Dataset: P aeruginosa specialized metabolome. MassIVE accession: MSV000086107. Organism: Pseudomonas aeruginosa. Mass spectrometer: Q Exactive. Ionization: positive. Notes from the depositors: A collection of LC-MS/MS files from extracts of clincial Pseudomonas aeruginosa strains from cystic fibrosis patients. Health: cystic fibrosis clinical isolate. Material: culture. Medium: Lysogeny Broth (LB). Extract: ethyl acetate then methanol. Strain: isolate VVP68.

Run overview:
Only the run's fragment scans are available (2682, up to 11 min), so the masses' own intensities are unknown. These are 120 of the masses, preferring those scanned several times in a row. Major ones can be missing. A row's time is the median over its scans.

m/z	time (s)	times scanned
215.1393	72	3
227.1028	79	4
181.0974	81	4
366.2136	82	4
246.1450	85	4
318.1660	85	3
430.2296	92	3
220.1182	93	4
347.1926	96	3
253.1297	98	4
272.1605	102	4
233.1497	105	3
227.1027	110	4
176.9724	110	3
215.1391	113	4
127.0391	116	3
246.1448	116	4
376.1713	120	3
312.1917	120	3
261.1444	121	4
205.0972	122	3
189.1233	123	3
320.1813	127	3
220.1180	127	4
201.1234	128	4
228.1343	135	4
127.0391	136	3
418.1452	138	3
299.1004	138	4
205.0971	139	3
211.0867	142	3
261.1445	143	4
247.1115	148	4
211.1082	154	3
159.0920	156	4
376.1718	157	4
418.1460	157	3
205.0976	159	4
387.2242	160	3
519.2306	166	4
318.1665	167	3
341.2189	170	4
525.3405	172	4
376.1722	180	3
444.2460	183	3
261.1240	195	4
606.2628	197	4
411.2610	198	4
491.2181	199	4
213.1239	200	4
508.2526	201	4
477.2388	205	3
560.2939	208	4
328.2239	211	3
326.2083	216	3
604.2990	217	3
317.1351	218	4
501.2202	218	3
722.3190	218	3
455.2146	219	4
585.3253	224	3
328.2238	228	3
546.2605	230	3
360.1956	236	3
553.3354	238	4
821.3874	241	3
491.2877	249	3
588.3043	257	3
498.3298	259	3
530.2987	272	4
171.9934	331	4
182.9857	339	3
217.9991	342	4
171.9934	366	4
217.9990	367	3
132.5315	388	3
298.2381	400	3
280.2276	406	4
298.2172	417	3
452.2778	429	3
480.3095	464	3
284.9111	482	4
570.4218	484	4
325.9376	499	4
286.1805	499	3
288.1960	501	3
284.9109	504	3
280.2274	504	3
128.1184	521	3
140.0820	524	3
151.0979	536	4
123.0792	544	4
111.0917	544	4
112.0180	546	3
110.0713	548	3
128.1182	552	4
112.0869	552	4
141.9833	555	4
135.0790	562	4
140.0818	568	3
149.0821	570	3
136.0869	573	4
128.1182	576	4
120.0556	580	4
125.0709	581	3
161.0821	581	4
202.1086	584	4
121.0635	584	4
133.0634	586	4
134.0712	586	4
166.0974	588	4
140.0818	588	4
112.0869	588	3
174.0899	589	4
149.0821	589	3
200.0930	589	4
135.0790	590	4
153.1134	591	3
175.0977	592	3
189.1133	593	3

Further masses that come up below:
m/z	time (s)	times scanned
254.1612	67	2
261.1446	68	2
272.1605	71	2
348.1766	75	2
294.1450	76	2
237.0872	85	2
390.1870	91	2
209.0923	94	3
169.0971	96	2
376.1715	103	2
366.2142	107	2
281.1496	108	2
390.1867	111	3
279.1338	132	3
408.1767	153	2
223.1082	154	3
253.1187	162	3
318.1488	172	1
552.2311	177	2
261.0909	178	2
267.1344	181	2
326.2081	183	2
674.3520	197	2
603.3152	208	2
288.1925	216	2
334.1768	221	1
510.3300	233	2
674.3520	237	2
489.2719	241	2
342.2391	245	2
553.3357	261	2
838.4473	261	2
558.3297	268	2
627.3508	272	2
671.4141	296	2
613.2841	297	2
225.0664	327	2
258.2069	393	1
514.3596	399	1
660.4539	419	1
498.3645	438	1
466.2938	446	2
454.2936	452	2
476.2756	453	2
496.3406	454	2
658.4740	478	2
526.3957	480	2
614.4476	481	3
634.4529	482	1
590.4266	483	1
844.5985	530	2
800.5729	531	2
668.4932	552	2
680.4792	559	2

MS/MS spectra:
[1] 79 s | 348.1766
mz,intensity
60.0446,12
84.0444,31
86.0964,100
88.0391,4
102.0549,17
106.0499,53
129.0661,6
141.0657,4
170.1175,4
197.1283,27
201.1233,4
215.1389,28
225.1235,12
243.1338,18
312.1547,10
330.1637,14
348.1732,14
Tentatively Glu-Leu-Ser, CC(C)CC(NC(=O)C(N)CCC(=O)O)C(=O)NC(CO)C(=O)O or a related isomer (C14H25N3O7, [M+H]+). Class: Polypeptides.
Peak assignments:
- 60.0446: C2H6NO+
- 84.0444: C4H6NO+
- 86.0964: C5H12N+
- 88.0391: C3H6NO2+
- 102.0549: C4H8NO2+
- 106.0499: C3H8NO3+
- 129.0661: C5H9N2O2+
- 141.0657: C6H9N2O2+
- 170.1175: C9H16NO2+
- 197.1283: C10H17N2O2+
- 201.1233: C9H17N2O3+
- 215.1389: C10H19N2O3+
- 225.1235: C11H17N2O3+
- 243.1338: C11H19N2O4+
- 312.1547: C14H22N3O5+ (loss of 2 H2O)
- 348.1732: C14H26N3O7+ precursor
Possible structures for C14H25N3O7 [M+H]+ (probability):
- Glu-Leu-Ser, CC(C)CC(NC(=O)C(N)CCC(=O)O)C(=O)NC(CO)C(=O)O, p=0.05
- Leu-Glu-Ser, CC(C)CC(N)C(=O)NC(CCC(=O)O)C(=O)NC(CO)C(=O)O, p=0.04
- Ile-Glu-Ser, CCC(C)C(N)C(=O)NC(CCC(=O)O)C(=O)NC(CO)C(=O)O, p=0.04
- not listed, p=0.87

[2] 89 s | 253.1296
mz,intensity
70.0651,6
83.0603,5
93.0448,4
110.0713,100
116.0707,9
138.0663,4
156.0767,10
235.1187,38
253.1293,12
Tentatively Histidylproline, NC(Cc1c[nH]cn1)C(=O)N1CCCC1C(=O)O or a related isomer (C11H16N4O3, [M+H]+). Class: Carboxylic acids and derivatives.
Peak assignments:
- 70.0651: C4H8N+
- 83.0603: C4H7N2+
- 93.0448: C5H5N2+
- 110.0713: C5H8N3+
- 116.0707: C5H10NO2+
- 138.0663: C6H8N3O+
- 156.0767: C6H10N3O2+ (loss of C5H7NO)
- 235.1187: C11H15N4O2+ (loss of H2O)
- 253.1293: C11H17N4O3+ precursor

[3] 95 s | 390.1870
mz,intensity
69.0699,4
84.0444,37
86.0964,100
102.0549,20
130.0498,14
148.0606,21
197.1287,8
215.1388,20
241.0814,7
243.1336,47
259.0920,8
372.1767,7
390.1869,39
Tentatively Leu-Glu-Glu, CC(C)CC(N)C(=O)NC(CCC(=O)O)C(=O)NC(CCC(=O)O)C(=O)O or a related isomer (C16H27N3O8, [M+H]+). Class: Polypeptides.
Peak assignments:
- 69.0699: C5H9+
- 84.0444: C4H6NO+
- 86.0964: C5H12N+
- 102.0549: C4H8NO2+
- 130.0498: C5H8NO3+
- 148.0606: C5H10NO4+
- 197.1287: C10H17N2O2+
- 215.1388: C10H19N2O3+
- 241.0814: C10H13N2O5+
- 243.1336: C11H19N2O4+
- 259.0920: C10H15N2O6+
- 372.1767: C16H26N3O7+ (loss of H2O)
- 390.1869: C16H28N3O8+ precursor
Possible structures for C16H27N3O8 [M+H]+ (probability):
- Leu-Glu-Glu, CC(C)CC(N)C(=O)NC(CCC(=O)O)C(=O)NC(CCC(=O)O)C(=O)O, p=0.40
- Ile-Glu-Glu, CCC(C)C(N)C(=O)NC(CCC(=O)O)C(=O)NC(CCC(=O)O)C(=O)O, p=0.06
- not listed, p=0.54

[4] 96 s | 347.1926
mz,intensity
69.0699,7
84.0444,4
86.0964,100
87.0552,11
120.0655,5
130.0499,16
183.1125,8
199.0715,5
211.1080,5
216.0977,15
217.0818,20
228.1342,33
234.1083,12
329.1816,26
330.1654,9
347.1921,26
Tentatively Ile-Asn-Thr, CCC(C)C(N)C(=O)NC(CC(N)=O)C(=O)NC(C(=O)O)C(C)O or a related isomer (C14H26N4O6, [M+H]+). Class: Polypeptides.
Peak assignments:
- 69.0699: C5H9+
- 84.0444: C4H6NO+
- 86.0964: C5H12N+
- 87.0552: C3H7N2O+
- 120.0655: C4H10NO3+
- 130.0499: C5H8NO3+
- 183.1125: C9H15N2O2+
- 199.0715: C8H11N2O4+
- 211.1080: C10H15N2O3+
- 216.0977: C8H14N3O4+
- 217.0818: C8H13N2O5+
- 228.1342: C10H18N3O3+
- 234.1083: C8H16N3O5+
- 329.1816: C14H25N4O5+ (loss of H2O)
- 330.1654: C14H24N3O6+ (loss of NH3)
- 347.1921: C14H27N4O6+ precursor
Possible structures for C14H26N4O6 [M+H]+ (probability):
- Ile-Asn-Thr, CCC(C)C(N)C(=O)NC(CC(N)=O)C(=O)NC(C(=O)O)C(C)O, p=0.42
- Leu-Asn-Thr, CC(C)CC(N)C(=O)NC(CC(N)=O)C(=O)NC(C(=O)O)C(C)O, p=0.07
- not listed, p=0.51

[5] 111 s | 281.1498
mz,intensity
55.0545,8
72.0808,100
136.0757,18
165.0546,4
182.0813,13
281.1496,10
Putatively Val-Tyr (C14H20N2O4, [M+H]+): CC(C)C(N)C(=O)NC(Cc1ccc(O)cc1)C(=O)O.
Peak assignments:
- 55.0545: C4H7+
- 72.0808: C4H10N+ valine immonium
- 136.0757: C8H10NO+ tyrosine immonium
- 165.0546: C9H9O3+ (*C(Cc1ccc(O)cc1)C(=O)O)
- 182.0813: C9H12NO3+ (*NC(Cc1ccc(O)cc1)C(=O)O)
- 281.1496: C14H21N2O4+ precursor

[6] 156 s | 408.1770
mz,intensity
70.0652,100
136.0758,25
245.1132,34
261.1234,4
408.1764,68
[M+H]+ of C19H25N3O7; probably Tyr-Pro-Glu, NC(Cc1ccc(O)cc1)C(=O)N1CCCC1C(=O)NC(CCC(=O)O)C(=O)O or a near isomer.
Peak assignments:
- 70.0652: C4H8N+
- 136.0758: C8H10NO+
- 245.1132: C10H17N2O5+
- 261.1234: C14H17N2O3+
- 408.1764: C19H26N3O7+ precursor

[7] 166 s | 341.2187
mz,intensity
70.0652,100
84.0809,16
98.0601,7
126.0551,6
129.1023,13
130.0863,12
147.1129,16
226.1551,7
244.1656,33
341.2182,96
Neutral formula C16H28N4O4 ([M+H]+); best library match prolylprolyllysine, SMILES O=C(NC(CCCCN)C(=O)O)C1CCCN1C(=O)C1CCCN1. Belongs to Organic Polymers > Polypeptides.
Peak assignments:
- 70.0652: C4H8N+ pyrrolinium (proline/pyrrolidine immonium)
- 84.0809: C5H10N+
- 98.0601: C5H8NO+ (*C(=O)C1CCCN1)
- 126.0551: C6H8NO2+
- 129.1023: C6H13N2O+
- 130.0863: C6H12NO2+ (*C(CCCCN)C(=O)O)
- 147.1129: C6H15N2O2+ (*NC(CCCCN)C(=O)O)
- 226.1551: C11H20N3O2+
- 244.1656: C11H22N3O3+ (*N1CCCC1C(=O)NC(CCCCN)C(=O)O)
- 341.2182: C16H29N4O4+ precursor

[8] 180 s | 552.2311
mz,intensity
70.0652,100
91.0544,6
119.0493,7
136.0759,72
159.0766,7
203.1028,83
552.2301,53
Tentatively CC(NC(=O)C(N)CC(=O)O)C(=O)NC(Cc1ccc(O)cc1)C(=O)N1CCCC1C(=O)NC(CO)C(=O)O or a related isomer (C24H33N5O10, [M+H]+).
Peak assignments:
- 70.0652: C4H8N+
- 91.0544: C7H7+
- 119.0493: C8H7O+
- 136.0759: C8H10NO+
- 159.0766: C6H11N2O3+
- 203.1028: C8H15N2O4+
- 552.2301: C24H34N5O10+ precursor
Possible structures for C24H33N5O10 [M+H]+ (probability):
- CC(NC(=O)C(N)CC(=O)O)C(=O)NC(Cc1ccc(O)cc1)C(=O)N1CCCC1C(=O)NC(CO)C(=O)O, p=0.24
- NCC(=O)NC(CCC(=O)O)C(=O)NC(Cc1ccc(O)cc1)C(=O)N1CCCC1C(=O)NC(CO)C(=O)O (in silico), p=0.03
- not listed, p=0.73

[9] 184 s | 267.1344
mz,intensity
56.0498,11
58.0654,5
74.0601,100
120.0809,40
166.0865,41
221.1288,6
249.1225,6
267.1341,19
[M+H]+, C13H18N2O4, CC(O)C(N)C(=O)NC(Cc1ccccc1)C(=O)O, H-Thr-Phe-OH [level 2]. (Organic acids and derivatives > Carboxylic acids and derivatives).
Peak assignments:
- 56.0498: C3H6N+
- 58.0654: C3H8N+
- 74.0601: C3H8NO+
- 120.0809: C8H10N+ phenylalanine immonium
- 166.0865: C9H12NO2+ (*NC(Cc1ccccc1)C(=O)O)
- 221.1288: C12H17N2O2+ (loss of CH2O2)
- 249.1225: C13H17N2O3+ (loss of H2O)
- 267.1341: C13H19N2O4+ precursor

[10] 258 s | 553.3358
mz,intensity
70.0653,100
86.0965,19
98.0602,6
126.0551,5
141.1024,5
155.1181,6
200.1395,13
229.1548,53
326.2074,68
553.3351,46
Tentatively CCC(C)C(NC(=O)C(N)CC(N)=O)C(=O)N1CCCC1C(=O)N1CCCC1C(=O)NC(CC(C)C)C(=O)O or a related isomer (C26H44N6O7, [M+H]+). Class: Polypeptides. This scan alone may not settle the call.
Peak assignments:
- 70.0653: C4H8N+
- 86.0965: C5H12N+
- 98.0602: C5H8NO+
- 126.0551: C6H8NO2+
- 141.1024: C7H13N2O+
- 155.1181: C8H15N2O+
- 200.1395: C9H18N3O2+
- 229.1548: C11H21N2O3+
- 326.2074: C16H28N3O4+
- 553.3351: C26H45N6O7+ precursor

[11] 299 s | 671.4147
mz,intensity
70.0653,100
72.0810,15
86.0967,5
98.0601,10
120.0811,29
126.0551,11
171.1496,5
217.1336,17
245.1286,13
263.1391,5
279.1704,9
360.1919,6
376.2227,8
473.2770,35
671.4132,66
Tentatively CC(C)CC(NC(=O)C(Cc1ccccc1)NC(=O)C1CCCN1C(=O)C1CCCN1C(=O)C(NC(=O)C(N)C(C)C)C(C)C)C(=O)O or a related isomer (C35H54N6O7, [M+H]+). Class: Polypeptides.
Peak assignments:
- 70.0653: C4H8N+
- 72.0810: C4H10N+
- 86.0967: C5H12N+
- 98.0601: C5H8NO+
- 120.0811: C8H10N+
- 126.0551: C6H8NO2+
- 171.1496: C9H19N2O+
- 217.1336: C13H17N2O+
- 245.1286: C14H17N2O2+
- 263.1391: C14H19N2O3+
- 279.1704: C15H23N2O3+
- 360.1919: C19H26N3O4+
- 376.2227: C20H30N3O4+
- 473.2770: C25H37N4O5+
- 671.4132: C35H55N6O7+ precursor

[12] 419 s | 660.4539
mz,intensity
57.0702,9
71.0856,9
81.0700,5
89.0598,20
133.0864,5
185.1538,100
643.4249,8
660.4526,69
[M+NH4]+ of C31H62O13, probably CCCCCCCCC(=O)OCCOCCOCCOCCOCCOCCOCCOCCOCCOCCOCCO.
Peak assignments:
- 57.0702: C4H9+ (*CCCC)
- 71.0856: C5H11+ (*CCCCC)
- 81.0700: C6H9+
- 89.0598: C4H9O2+ (*CCOCCO)
- 133.0864: C6H13O3+ (*CCOCCOCCO)
- 185.1538: C11H21O2+ (*CCOC(=O)CCCCCCCC)
- 643.4249: C31H63O13+ (loss of NH3)
- 660.4526: C31H66NO13+ precursor
Possible structures for C31H62O13 [M+NH4]+ (probability):
- CCCCCCCCC(=O)OCCOCCOCCOCCOCCOCCOCCOCCOCCOCCOCCO, p=0.71
- not listed, p=0.29

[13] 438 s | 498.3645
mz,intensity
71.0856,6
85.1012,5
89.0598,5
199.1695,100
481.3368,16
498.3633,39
Tentatively CCCCCCCCCC(=O)OCCOCCOCCOCCOCCOCCOCCO (C24H48O9, [M+NH4]+). Class: Fatty Acyls.
Peak assignments:
- 71.0856: C5H11+
- 85.1012: C6H13+
- 89.0598: C4H9O2+
- 199.1695: C12H23O2+
- 481.3368: C24H49O9+ (loss of NH3)
- 498.3633: C24H52NO9+ precursor
Possible structures for C24H48O9 [M+NH4]+ (probability):
- CCCCCCCCCC(=O)OCCOCCOCCOCCOCCOCCOCCO, p=0.70
- not listed, p=0.30

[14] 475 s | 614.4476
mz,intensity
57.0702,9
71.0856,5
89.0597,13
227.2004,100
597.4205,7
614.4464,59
[M+NH4]+ of C30H60O11; probably CCCCCCCCCCCC(=O)OCCOCCOCCOCCOCCOCCOCCOCCOCCO or a near isomer.
Peak assignments:
- 57.0702: C4H9+
- 71.0856: C5H11+
- 89.0597: C4H9O2+
- 227.2004: C14H27O2+
- 597.4205: C30H61O11+ (loss of NH3)
- 614.4464: C30H64NO11+ precursor

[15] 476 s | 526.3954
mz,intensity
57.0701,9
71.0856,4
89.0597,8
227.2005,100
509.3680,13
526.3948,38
[M+NH4]+ of C26H52O9; probably CCCCCCCCCCCC(=O)OCCOCCOCCOCCOCCOCCOCCO or a near isomer.
Peak assignments:
- 57.0701: C4H9+
- 71.0856: C5H11+
- 89.0597: C4H9O2+
- 227.2005: C14H27O2+
- 509.3680: C26H53O9+ (loss of NH3)
- 526.3948: C26H56NO9+ precursor

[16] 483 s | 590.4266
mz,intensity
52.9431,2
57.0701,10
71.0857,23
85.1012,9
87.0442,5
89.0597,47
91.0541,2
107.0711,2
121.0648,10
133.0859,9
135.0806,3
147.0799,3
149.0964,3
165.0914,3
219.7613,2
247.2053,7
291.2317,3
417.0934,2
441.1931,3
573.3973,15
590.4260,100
Tentatively CCCCCCCCCc1ccc(OCCOCCOCCOCCOCCOCCOCCOCCO)cc1 or a related isomer (C31H56O9, [M+NH4]+). Class: Phenol ethers.
Peak assignments:
- 57.0701: C4H9+
- 71.0857: C5H11+
- 85.1012: C6H13+
- 87.0442: C4H7O2+
- 91.0541: C7H7+
- 107.0711: C4H11O3+
- 121.0648: C8H9O+
- 135.0806: C9H11O+
- 147.0799: C10H11O+
- 149.0964: C10H13O+
- 165.0914: C10H13O2+
- 247.2053: C17H27O+
- 291.2317: C19H31O2+
- 573.3973: C31H57O9+ (loss of NH3)
- 590.4260: C31H60NO9+ precursor
Possible structures for C31H56O9 [M+NH4]+ (probability):
- CCCCCCCCCc1ccc(OCCOCCOCCOCCOCCOCCOCCOCCO)cc1, p=0.42
- CCCCCCC(C)(C)c1ccc(OCCOCCOCCOCCOCCOCCOCCOCCO)cc1, p=0.07
- CCC(C)CCC(CC)c1ccc(OCCOCCOCCOCCOCCOCCOCCOCCO)cc1, p=0.03
- not listed, p=0.48

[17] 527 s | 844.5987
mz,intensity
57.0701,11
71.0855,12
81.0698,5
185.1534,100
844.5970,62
[M+NH4]+ of C42H82O15, probably CCCCCCCCC(=O)OCCOCCOCCOCCOCCOCCOCCOCCOCCOCCOCCOCCOC(=O)CCCCCCCC. Class: Glycerolipids.
Peak assignments:
- 57.0701: C4H9+ (*CCCC)
- 71.0855: C5H11+ (*CCCCC)
- 81.0698: C6H9+
- 185.1534: C11H21O2+ (*CCOC(=O)CCCCCCCC)
- 844.5970: C42H86NO15+ precursor
Possible structures for C42H82O15 [M+NH4]+ (probability):
- CCCCCCCCC(=O)OCCOCCOCCOCCOCCOCCOCCOCCOCCOCCOCCOCCOC(=O)CCCCCCCC, p=0.72
- not listed, p=0.28

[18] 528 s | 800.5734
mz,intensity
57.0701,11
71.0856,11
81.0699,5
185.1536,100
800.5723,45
Tentatively CCCCCCCCC(=O)OCCOCCOCCOCCOCCOCCOCCOCCOCCOCCOCCOC(=O)CCCCCCCC (C40H78O14, [M+NH4]+). Class: Glycerolipids.
Peak assignments:
- 57.0701: C4H9+
- 71.0856: C5H11+
- 81.0699: C6H9+
- 185.1536: C11H21O2+
- 800.5723: C40H82NO14+ precursor
Possible structures for C40H78O14 [M+NH4]+ (probability):
- CCCCCCCCC(=O)OCCOCCOCCOCCOCCOCCOCCOCCOCCOCCOCCOC(=O)CCCCCCCC, p=0.54
- not listed, p=0.46

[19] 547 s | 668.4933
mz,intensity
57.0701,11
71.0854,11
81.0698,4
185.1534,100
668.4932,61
[M+NH4]+ of C34H66O11, probably CCCCCCCCC(=O)OCCOCCOCCOCCOCCOCCOCCOCCOC(=O)CCCCCCCC.
Peak assignments:
- 57.0701: C4H9+ (*CCCC)
- 71.0854: C5H11+ (*CCCCC)
- 81.0698: C6H9+
- 185.1534: C11H21O2+ (*CCOC(=O)CCCCCCCC)
- 668.4932: C34H70NO11+ precursor
Possible structures for C34H66O11 [M+NH4]+ (probability):
- CCCCCCCCC(=O)OCCOCCOCCOCCOCCOCCOCCOCCOC(=O)CCCCCCCC, p=0.71
- not listed, p=0.29

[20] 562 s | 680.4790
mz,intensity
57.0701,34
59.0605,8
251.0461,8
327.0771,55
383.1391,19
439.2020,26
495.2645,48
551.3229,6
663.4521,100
[M+NH4]+ of C42H63O4P, probably Tris(2,4-di-tert-butylphenyl)phosphate, CC(C)(C)c1ccc(OP(=O)(Oc2ccc(C(C)(C)C)cc2C(C)(C)C)Oc2ccc(C(C)(C)C)cc2C(C)(C)C)c(C(C)(C)C)c1. Class: Organic phosphoric acids and derivatives.
Peak assignments:
- 57.0701: C4H9+ (*C(C)(C)C)
- 251.0461: C12H12O4P+
- 327.0771: C18H16O4P+
- 383.1391: C22H24O4P+
- 439.2020: C26H32O4P+
- 495.2645: C30H40O4P+
- 663.4521: C42H64O4P+ (loss of NH3)
Possible structures for C42H63O4P [M+NH4]+ (probability):
- Tris(2,4-di-tert-butylphenyl)phosphate, CC(C)(C)c1ccc(OP(=O)(Oc2ccc(C(C)(C)C)cc2C(C)(C)C)Oc2ccc(C(C)(C)C)cc2C(C)(C)C)c(C(C)(C)C)c1, p=0.73
- not listed, p=0.27

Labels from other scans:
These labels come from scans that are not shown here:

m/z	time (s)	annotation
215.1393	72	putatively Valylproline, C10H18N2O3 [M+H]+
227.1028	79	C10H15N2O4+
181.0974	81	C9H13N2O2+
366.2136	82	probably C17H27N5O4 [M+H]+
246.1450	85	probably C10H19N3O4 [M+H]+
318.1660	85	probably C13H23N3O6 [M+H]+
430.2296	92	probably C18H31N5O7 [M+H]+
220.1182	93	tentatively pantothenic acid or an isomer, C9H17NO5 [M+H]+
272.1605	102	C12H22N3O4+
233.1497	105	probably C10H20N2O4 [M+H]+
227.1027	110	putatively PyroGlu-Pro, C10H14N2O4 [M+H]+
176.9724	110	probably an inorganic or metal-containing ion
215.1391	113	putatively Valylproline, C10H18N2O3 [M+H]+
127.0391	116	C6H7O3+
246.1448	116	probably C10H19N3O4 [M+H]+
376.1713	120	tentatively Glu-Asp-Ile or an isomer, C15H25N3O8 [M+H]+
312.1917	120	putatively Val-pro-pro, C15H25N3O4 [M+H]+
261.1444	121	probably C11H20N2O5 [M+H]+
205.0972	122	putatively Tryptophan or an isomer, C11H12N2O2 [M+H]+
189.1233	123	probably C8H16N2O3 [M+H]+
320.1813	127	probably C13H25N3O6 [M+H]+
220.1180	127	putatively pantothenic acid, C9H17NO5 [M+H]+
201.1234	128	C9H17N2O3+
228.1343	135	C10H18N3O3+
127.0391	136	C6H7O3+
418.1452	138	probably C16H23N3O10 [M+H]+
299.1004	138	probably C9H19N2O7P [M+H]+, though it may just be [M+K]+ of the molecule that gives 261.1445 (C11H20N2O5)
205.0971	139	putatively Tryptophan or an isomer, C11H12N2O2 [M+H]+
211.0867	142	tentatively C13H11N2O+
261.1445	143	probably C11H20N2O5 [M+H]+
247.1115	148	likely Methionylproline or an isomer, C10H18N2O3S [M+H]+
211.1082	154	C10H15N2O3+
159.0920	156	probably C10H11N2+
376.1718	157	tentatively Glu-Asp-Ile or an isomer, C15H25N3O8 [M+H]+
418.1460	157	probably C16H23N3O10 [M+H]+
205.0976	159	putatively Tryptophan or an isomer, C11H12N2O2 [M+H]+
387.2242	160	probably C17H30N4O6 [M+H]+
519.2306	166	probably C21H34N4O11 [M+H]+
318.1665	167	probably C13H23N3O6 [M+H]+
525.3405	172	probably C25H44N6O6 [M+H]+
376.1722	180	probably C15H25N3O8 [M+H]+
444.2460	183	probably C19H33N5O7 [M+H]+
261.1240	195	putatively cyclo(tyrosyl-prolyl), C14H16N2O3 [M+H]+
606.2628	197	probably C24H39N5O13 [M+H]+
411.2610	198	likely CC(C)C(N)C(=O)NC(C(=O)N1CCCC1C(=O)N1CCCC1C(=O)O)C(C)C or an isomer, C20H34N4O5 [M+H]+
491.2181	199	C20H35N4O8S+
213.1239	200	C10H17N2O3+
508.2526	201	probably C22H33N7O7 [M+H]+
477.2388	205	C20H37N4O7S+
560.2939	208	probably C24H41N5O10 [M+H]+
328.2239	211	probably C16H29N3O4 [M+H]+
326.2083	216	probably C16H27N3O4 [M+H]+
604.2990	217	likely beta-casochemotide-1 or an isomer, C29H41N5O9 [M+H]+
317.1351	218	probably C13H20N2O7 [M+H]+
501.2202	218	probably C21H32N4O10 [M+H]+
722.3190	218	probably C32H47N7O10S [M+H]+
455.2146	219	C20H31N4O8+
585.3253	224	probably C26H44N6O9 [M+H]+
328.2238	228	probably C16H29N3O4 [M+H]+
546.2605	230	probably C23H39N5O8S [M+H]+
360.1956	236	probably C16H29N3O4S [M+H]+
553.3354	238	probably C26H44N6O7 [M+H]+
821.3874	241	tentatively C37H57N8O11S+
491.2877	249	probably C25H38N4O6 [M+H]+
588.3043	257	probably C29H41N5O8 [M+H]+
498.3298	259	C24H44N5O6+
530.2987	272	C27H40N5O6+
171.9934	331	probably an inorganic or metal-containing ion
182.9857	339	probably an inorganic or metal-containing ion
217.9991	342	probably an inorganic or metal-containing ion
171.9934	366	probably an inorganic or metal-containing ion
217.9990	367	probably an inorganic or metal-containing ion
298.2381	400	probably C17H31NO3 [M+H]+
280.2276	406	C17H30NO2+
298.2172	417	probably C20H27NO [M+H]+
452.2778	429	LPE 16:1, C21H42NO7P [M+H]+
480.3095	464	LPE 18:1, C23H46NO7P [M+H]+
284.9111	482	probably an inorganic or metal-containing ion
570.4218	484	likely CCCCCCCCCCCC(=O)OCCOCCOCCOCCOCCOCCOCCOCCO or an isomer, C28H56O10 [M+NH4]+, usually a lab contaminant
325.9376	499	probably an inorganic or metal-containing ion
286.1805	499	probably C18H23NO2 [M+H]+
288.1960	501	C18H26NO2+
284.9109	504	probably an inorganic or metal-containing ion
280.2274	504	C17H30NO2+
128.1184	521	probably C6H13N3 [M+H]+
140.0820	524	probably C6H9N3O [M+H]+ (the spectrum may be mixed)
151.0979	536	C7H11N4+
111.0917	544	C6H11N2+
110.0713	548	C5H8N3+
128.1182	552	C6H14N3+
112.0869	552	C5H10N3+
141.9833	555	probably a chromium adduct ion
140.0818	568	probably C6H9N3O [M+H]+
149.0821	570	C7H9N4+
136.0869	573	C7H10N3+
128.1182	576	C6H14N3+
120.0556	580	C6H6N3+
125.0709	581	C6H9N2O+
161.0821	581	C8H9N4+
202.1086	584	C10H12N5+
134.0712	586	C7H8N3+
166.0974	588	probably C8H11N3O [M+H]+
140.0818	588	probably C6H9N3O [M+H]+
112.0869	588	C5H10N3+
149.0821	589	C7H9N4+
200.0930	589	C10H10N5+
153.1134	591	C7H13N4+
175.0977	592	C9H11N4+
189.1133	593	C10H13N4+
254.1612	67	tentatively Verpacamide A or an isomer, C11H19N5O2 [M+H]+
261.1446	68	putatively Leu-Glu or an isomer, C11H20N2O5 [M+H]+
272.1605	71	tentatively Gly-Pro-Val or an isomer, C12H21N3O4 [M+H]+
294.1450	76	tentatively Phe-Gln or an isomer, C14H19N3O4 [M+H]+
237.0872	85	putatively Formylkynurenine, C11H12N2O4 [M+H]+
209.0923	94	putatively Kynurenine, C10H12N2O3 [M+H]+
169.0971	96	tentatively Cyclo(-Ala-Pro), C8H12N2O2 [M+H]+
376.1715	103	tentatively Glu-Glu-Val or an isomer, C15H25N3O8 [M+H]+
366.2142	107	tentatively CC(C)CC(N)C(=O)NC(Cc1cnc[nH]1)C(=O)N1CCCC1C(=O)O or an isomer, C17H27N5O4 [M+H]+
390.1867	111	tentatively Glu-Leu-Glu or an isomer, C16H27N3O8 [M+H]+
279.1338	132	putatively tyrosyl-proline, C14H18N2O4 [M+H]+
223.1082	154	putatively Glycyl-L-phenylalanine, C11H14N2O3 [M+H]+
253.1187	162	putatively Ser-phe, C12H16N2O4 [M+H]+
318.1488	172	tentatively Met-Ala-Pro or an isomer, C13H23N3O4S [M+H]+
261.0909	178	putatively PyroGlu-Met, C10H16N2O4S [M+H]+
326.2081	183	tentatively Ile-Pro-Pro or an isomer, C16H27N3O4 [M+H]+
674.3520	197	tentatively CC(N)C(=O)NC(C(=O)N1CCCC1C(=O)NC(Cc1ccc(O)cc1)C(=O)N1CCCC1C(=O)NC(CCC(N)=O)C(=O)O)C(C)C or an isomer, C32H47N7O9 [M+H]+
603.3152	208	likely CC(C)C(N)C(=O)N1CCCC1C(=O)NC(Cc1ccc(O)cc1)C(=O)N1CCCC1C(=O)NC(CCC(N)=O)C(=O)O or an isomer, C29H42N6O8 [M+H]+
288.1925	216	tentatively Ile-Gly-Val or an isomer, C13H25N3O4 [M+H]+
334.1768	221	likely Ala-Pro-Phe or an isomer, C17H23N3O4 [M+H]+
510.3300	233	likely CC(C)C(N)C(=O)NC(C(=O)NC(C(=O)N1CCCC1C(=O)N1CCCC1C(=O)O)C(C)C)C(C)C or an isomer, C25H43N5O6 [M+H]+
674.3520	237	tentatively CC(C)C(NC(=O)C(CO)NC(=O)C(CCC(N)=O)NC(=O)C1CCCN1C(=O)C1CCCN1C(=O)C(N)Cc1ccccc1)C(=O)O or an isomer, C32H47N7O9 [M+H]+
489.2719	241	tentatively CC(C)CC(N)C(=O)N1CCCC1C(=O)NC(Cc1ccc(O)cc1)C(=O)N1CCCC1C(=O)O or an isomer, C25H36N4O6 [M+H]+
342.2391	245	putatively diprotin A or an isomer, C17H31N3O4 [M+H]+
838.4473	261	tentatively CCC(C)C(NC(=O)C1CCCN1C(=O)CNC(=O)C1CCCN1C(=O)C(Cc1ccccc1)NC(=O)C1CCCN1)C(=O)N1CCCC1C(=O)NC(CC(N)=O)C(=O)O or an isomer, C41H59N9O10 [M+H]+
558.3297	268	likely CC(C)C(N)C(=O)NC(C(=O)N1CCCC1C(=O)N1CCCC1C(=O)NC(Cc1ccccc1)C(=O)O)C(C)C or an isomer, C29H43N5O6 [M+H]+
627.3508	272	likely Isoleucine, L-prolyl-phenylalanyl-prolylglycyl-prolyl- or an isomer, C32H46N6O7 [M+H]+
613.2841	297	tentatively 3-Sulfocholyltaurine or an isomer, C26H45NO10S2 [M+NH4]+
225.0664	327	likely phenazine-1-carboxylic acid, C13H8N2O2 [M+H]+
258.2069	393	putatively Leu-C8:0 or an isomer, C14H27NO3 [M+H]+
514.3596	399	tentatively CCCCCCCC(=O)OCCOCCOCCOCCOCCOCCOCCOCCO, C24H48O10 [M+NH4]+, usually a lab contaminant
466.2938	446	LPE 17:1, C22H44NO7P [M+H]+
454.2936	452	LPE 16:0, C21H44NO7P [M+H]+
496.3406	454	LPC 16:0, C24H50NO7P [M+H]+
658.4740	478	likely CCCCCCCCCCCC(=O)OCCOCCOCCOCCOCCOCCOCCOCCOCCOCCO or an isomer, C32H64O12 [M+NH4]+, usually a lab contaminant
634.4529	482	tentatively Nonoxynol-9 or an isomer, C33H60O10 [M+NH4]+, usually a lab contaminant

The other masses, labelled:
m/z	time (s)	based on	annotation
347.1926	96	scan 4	tentatively Ile-Asn-Thr or an isomer, C14H26N4O6 [M+H]+
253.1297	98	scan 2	tentatively Histidylproline or an isomer, C11H16N4O3 [M+H]+
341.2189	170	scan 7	putatively prolylprolyllysine, C16H28N4O4 [M+H]+
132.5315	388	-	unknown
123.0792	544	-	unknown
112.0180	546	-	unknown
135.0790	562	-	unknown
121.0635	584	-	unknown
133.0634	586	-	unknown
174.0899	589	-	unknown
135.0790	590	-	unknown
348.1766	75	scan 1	tentatively Glu-Leu-Ser or an isomer, C14H25N3O7 [M+H]+
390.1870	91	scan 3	tentatively Leu-Glu-Glu or an isomer, C16H27N3O8 [M+H]+
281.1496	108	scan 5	putatively Val-Tyr, C14H20N2O4 [M+H]+
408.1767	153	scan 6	likely Tyr-Pro-Glu or an isomer, C19H25N3O7 [M+H]+
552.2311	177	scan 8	tentatively CC(NC(=O)C(N)CC(=O)O)C(=O)NC(Cc1ccc(O)cc1)C(=O)N1CCCC1C(=O)NC(CO)C(=O)O or an isomer, C24H33N5O10 [M+H]+
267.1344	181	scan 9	putatively H-Thr-Phe-OH, C13H18N2O4 [M+H]+
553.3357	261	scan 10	tentatively CCC(C)C(NC(=O)C(N)CC(N)=O)C(=O)N1CCCC1C(=O)N1CCCC1C(=O)NC(CC(C)C)C(=O)O or an isomer, C26H44N6O7 [M+H]+
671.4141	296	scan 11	tentatively CC(C)CC(NC(=O)C(Cc1ccccc1)NC(=O)C1CCCN1C(=O)C1CCCN1C(=O)C(NC(=O)C(N)C(C)C)C(C)C)C(=O)O or an isomer, C35H54N6O7 [M+H]+
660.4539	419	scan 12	likely CCCCCCCCC(=O)OCCOCCOCCOCCOCCOCCOCCOCCOCCOCCOCCO, C31H62O13 [M+NH4]+, usually a lab contaminant
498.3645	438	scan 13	tentatively CCCCCCCCCC(=O)OCCOCCOCCOCCOCCOCCOCCO, C24H48O9 [M+NH4]+, usually a lab contaminant
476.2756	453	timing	probably [M+Na]+ of the molecule that gives 454.2936 (LPE 16:0)
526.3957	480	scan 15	likely CCCCCCCCCCCC(=O)OCCOCCOCCOCCOCCOCCOCCO or an isomer, C26H52O9 [M+NH4]+, usually a lab contaminant
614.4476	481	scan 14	likely CCCCCCCCCCCC(=O)OCCOCCOCCOCCOCCOCCOCCOCCOCCO or an isomer, C30H60O11 [M+NH4]+, usually a lab contaminant
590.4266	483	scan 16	tentatively CCCCCCCCCc1ccc(OCCOCCOCCOCCOCCOCCOCCOCCO)cc1 or an isomer, C31H56O9 [M+NH4]+, usually a lab contaminant
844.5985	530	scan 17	likely CCCCCCCCC(=O)OCCOCCOCCOCCOCCOCCOCCOCCOCCOCCOCCOCCOC(=O)CCCCCCCC, C42H82O15 [M+NH4]+, usually a lab contaminant
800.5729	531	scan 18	tentatively CCCCCCCCC(=O)OCCOCCOCCOCCOCCOCCOCCOCCOCCOCCOCCOC(=O)CCCCCCCC, C40H78O14 [M+NH4]+, usually a lab contaminant
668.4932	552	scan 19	likely CCCCCCCCC(=O)OCCOCCOCCOCCOCCOCCOCCOCCOC(=O)CCCCCCCC, C34H66O11 [M+NH4]+, usually a lab contaminant
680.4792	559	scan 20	likely Tris(2,4-di-tert-butylphenyl)phosphate, C42H63O4P [M+NH4]+, usually a lab contaminant

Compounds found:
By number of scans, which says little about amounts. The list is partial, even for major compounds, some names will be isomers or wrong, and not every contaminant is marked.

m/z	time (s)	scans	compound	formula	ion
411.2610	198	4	likely CC(C)C(N)C(=O)NC(C(=O)N1CCCC1C(=O)N1CCCC1C(=O)O)C(C)C or an isomer	C20H34N4O5	[M+H]+
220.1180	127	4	putatively pantothenic acid	C9H17NO5	[M+H]+
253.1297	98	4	tentatively Histidylproline or an isomer	C11H16N4O3	[M+H]+
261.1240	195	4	putatively cyclo(tyrosyl-prolyl)	C14H16N2O3	[M+H]+
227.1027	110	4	putatively PyroGlu-Pro	C10H14N2O4	[M+H]+
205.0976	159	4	putatively Tryptophan or an isomer	C11H12N2O2	[M+H]+
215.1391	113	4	putatively Valylproline	C10H18N2O3	[M+H]+
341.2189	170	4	putatively prolylprolyllysine	C16H28N4O4	[M+H]+
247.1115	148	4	likely Methionylproline or an isomer	C10H18N2O3S	[M+H]+
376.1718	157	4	tentatively Glu-Asp-Ile or an isomer	C15H25N3O8	[M+H]+
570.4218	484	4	likely CCCCCCCCCCCC(=O)OCCOCCOCCOCCOCCOCCOCCOCCO or an isomer, usually a lab contaminant	C28H56O10	[M+NH4]+
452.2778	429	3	LPE 16:1	C21H42NO7P	[M+H]+
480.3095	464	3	LPE 18:1	C23H46NO7P	[M+H]+
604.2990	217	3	likely beta-casochemotide-1 or an isomer	C29H41N5O9	[M+H]+
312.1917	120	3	putatively Val-pro-pro	C15H25N3O4	[M+H]+
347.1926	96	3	tentatively Ile-Asn-Thr or an isomer	C14H26N4O6	[M+H]+
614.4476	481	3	likely CCCCCCCCCCCC(=O)OCCOCCOCCOCCOCCOCCOCCOCCOCCO or an isomer, usually a lab contaminant	C30H60O11	[M+NH4]+
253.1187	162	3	putatively Ser-phe	C12H16N2O4	[M+H]+
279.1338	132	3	putatively tyrosyl-proline	C14H18N2O4	[M+H]+
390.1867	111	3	tentatively Glu-Leu-Glu or an isomer	C16H27N3O8	[M+H]+
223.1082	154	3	putatively Glycyl-L-phenylalanine	C11H14N2O3	[M+H]+
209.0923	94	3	putatively Kynurenine	C10H12N2O3	[M+H]+
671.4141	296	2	tentatively CC(C)CC(NC(=O)C(Cc1ccccc1)NC(=O)C1CCCN1C(=O)C1CCCN1C(=O)C(NC(=O)C(N)C(C)C)C(C)C)C(=O)O or an isomer	C35H54N6O7	[M+H]+
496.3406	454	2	LPC 16:0	C24H50NO7P	[M+H]+
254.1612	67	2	tentatively Verpacamide A or an isomer	C11H19N5O2	[M+H]+
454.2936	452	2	LPE 16:0	C21H44NO7P	[M+H]+
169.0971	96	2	tentatively Cyclo(-Ala-Pro)	C8H12N2O2	[M+H]+
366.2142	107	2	tentatively CC(C)CC(N)C(=O)NC(Cc1cnc[nH]1)C(=O)N1CCCC1C(=O)O or an isomer	C17H27N5O4	[M+H]+
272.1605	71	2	tentatively Gly-Pro-Val or an isomer	C12H21N3O4	[M+H]+
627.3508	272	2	likely Isoleucine, L-prolyl-phenylalanyl-prolylglycyl-prolyl- or an isomer	C32H46N6O7	[M+H]+
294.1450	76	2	tentatively Phe-Gln or an isomer	C14H19N3O4	[M+H]+
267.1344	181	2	putatively H-Thr-Phe-OH	C13H18N2O4	[M+H]+
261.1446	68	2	putatively Leu-Glu or an isomer	C11H20N2O5	[M+H]+
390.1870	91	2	tentatively Leu-Glu-Glu or an isomer	C16H27N3O8	[M+H]+
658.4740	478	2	likely CCCCCCCCCCCC(=O)OCCOCCOCCOCCOCCOCCOCCOCCOCCOCCO or an isomer, usually a lab contaminant	C32H64O12	[M+NH4]+
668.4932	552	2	likely CCCCCCCCC(=O)OCCOCCOCCOCCOCCOCCOCCOCCOC(=O)CCCCCCCC, usually a lab contaminant	C34H66O11	[M+NH4]+
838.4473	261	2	tentatively CCC(C)C(NC(=O)C1CCCN1C(=O)CNC(=O)C1CCCN1C(=O)C(Cc1ccccc1)NC(=O)C1CCCN1)C(=O)N1CCCC1C(=O)NC(CC(N)=O)C(=O)O or an isomer	C41H59N9O10	[M+H]+
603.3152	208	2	likely CC(C)C(N)C(=O)N1CCCC1C(=O)NC(Cc1ccc(O)cc1)C(=O)N1CCCC1C(=O)NC(CCC(N)=O)C(=O)O or an isomer	C29H42N6O8	[M+H]+
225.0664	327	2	likely phenazine-1-carboxylic acid	C13H8N2O2	[M+H]+
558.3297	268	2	likely CC(C)C(N)C(=O)NC(C(=O)N1CCCC1C(=O)N1CCCC1C(=O)NC(Cc1ccccc1)C(=O)O)C(C)C or an isomer	C29H43N5O6	[M+H]+
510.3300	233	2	likely CC(C)C(N)C(=O)NC(C(=O)NC(C(=O)N1CCCC1C(=O)N1CCCC1C(=O)O)C(C)C)C(C)C or an isomer	C25H43N5O6	[M+H]+
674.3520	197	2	tentatively CC(N)C(=O)NC(C(=O)N1CCCC1C(=O)NC(Cc1ccc(O)cc1)C(=O)N1CCCC1C(=O)NC(CCC(N)=O)C(=O)O)C(C)C or an isomer	C32H47N7O9	[M+H]+
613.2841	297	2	tentatively 3-Sulfocholyltaurine or an isomer	C26H45NO10S2	[M+NH4]+
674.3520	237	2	tentatively CC(C)C(NC(=O)C(CO)NC(=O)C(CCC(N)=O)NC(=O)C1CCCN1C(=O)C1CCCN1C(=O)C(N)Cc1ccccc1)C(=O)O or an isomer	C32H47N7O9	[M+H]+
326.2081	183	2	tentatively Ile-Pro-Pro or an isomer	C16H27N3O4	[M+H]+
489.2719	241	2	tentatively CC(C)CC(N)C(=O)N1CCCC1C(=O)NC(Cc1ccc(O)cc1)C(=O)N1CCCC1C(=O)O or an isomer	C25H36N4O6	[M+H]+
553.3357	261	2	tentatively CCC(C)C(NC(=O)C(N)CC(N)=O)C(=O)N1CCCC1C(=O)N1CCCC1C(=O)NC(CC(C)C)C(=O)O or an isomer	C26H44N6O7	[M+H]+
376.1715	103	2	tentatively Glu-Glu-Val or an isomer	C15H25N3O8	[M+H]+
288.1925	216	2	tentatively Ile-Gly-Val or an isomer	C13H25N3O4	[M+H]+
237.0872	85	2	putatively Formylkynurenine	C11H12N2O4	[M+H]+
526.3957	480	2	likely CCCCCCCCCCCC(=O)OCCOCCOCCOCCOCCOCCOCCO or an isomer, usually a lab contaminant	C26H52O9	[M+NH4]+
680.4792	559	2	likely Tris(2,4-di-tert-butylphenyl)phosphate, usually a lab contaminant	C42H63O4P	[M+NH4]+
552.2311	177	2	tentatively CC(NC(=O)C(N)CC(=O)O)C(=O)NC(Cc1ccc(O)cc1)C(=O)N1CCCC1C(=O)NC(CO)C(=O)O or an isomer	C24H33N5O10	[M+H]+
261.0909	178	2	putatively PyroGlu-Met	C10H16N2O4S	[M+H]+
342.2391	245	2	putatively diprotin A or an isomer	C17H31N3O4	[M+H]+
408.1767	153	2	likely Tyr-Pro-Glu or an isomer	C19H25N3O7	[M+H]+
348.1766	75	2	tentatively Glu-Leu-Ser or an isomer	C14H25N3O7	[M+H]+
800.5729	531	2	tentatively CCCCCCCCC(=O)OCCOCCOCCOCCOCCOCCOCCOCCOCCOCCOCCOC(=O)CCCCCCCC, usually a lab contaminant	C40H78O14	[M+NH4]+
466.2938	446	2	LPE 17:1	C22H44NO7P	[M+H]+
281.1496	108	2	putatively Val-Tyr	C14H20N2O4	[M+H]+
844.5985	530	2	likely CCCCCCCCC(=O)OCCOCCOCCOCCOCCOCCOCCOCCOCCOCCOCCOCCOC(=O)CCCCCCCC, usually a lab contaminant	C42H82O15	[M+NH4]+
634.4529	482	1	tentatively Nonoxynol-9 or an isomer, usually a lab contaminant	C33H60O10	[M+NH4]+
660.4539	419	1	likely CCCCCCCCC(=O)OCCOCCOCCOCCOCCOCCOCCOCCOCCOCCOCCO, usually a lab contaminant	C31H62O13	[M+NH4]+
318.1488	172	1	tentatively Met-Ala-Pro or an isomer	C13H23N3O4S	[M+H]+
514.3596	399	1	tentatively CCCCCCCC(=O)OCCOCCOCCOCCOCCOCCOCCOCCO, usually a lab contaminant	C24H48O10	[M+NH4]+
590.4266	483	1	tentatively CCCCCCCCCc1ccc(OCCOCCOCCOCCOCCOCCOCCOCCO)cc1 or an isomer, usually a lab contaminant	C31H56O9	[M+NH4]+
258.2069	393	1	putatively Leu-C8:0 or an isomer	C14H27NO3	[M+H]+
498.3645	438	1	tentatively CCCCCCCCCC(=O)OCCOCCOCCOCCOCCOCCOCCO, usually a lab contaminant	C24H48O9	[M+NH4]+
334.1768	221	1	likely Ala-Pro-Phe or an isomer	C17H23N3O4	[M+H]+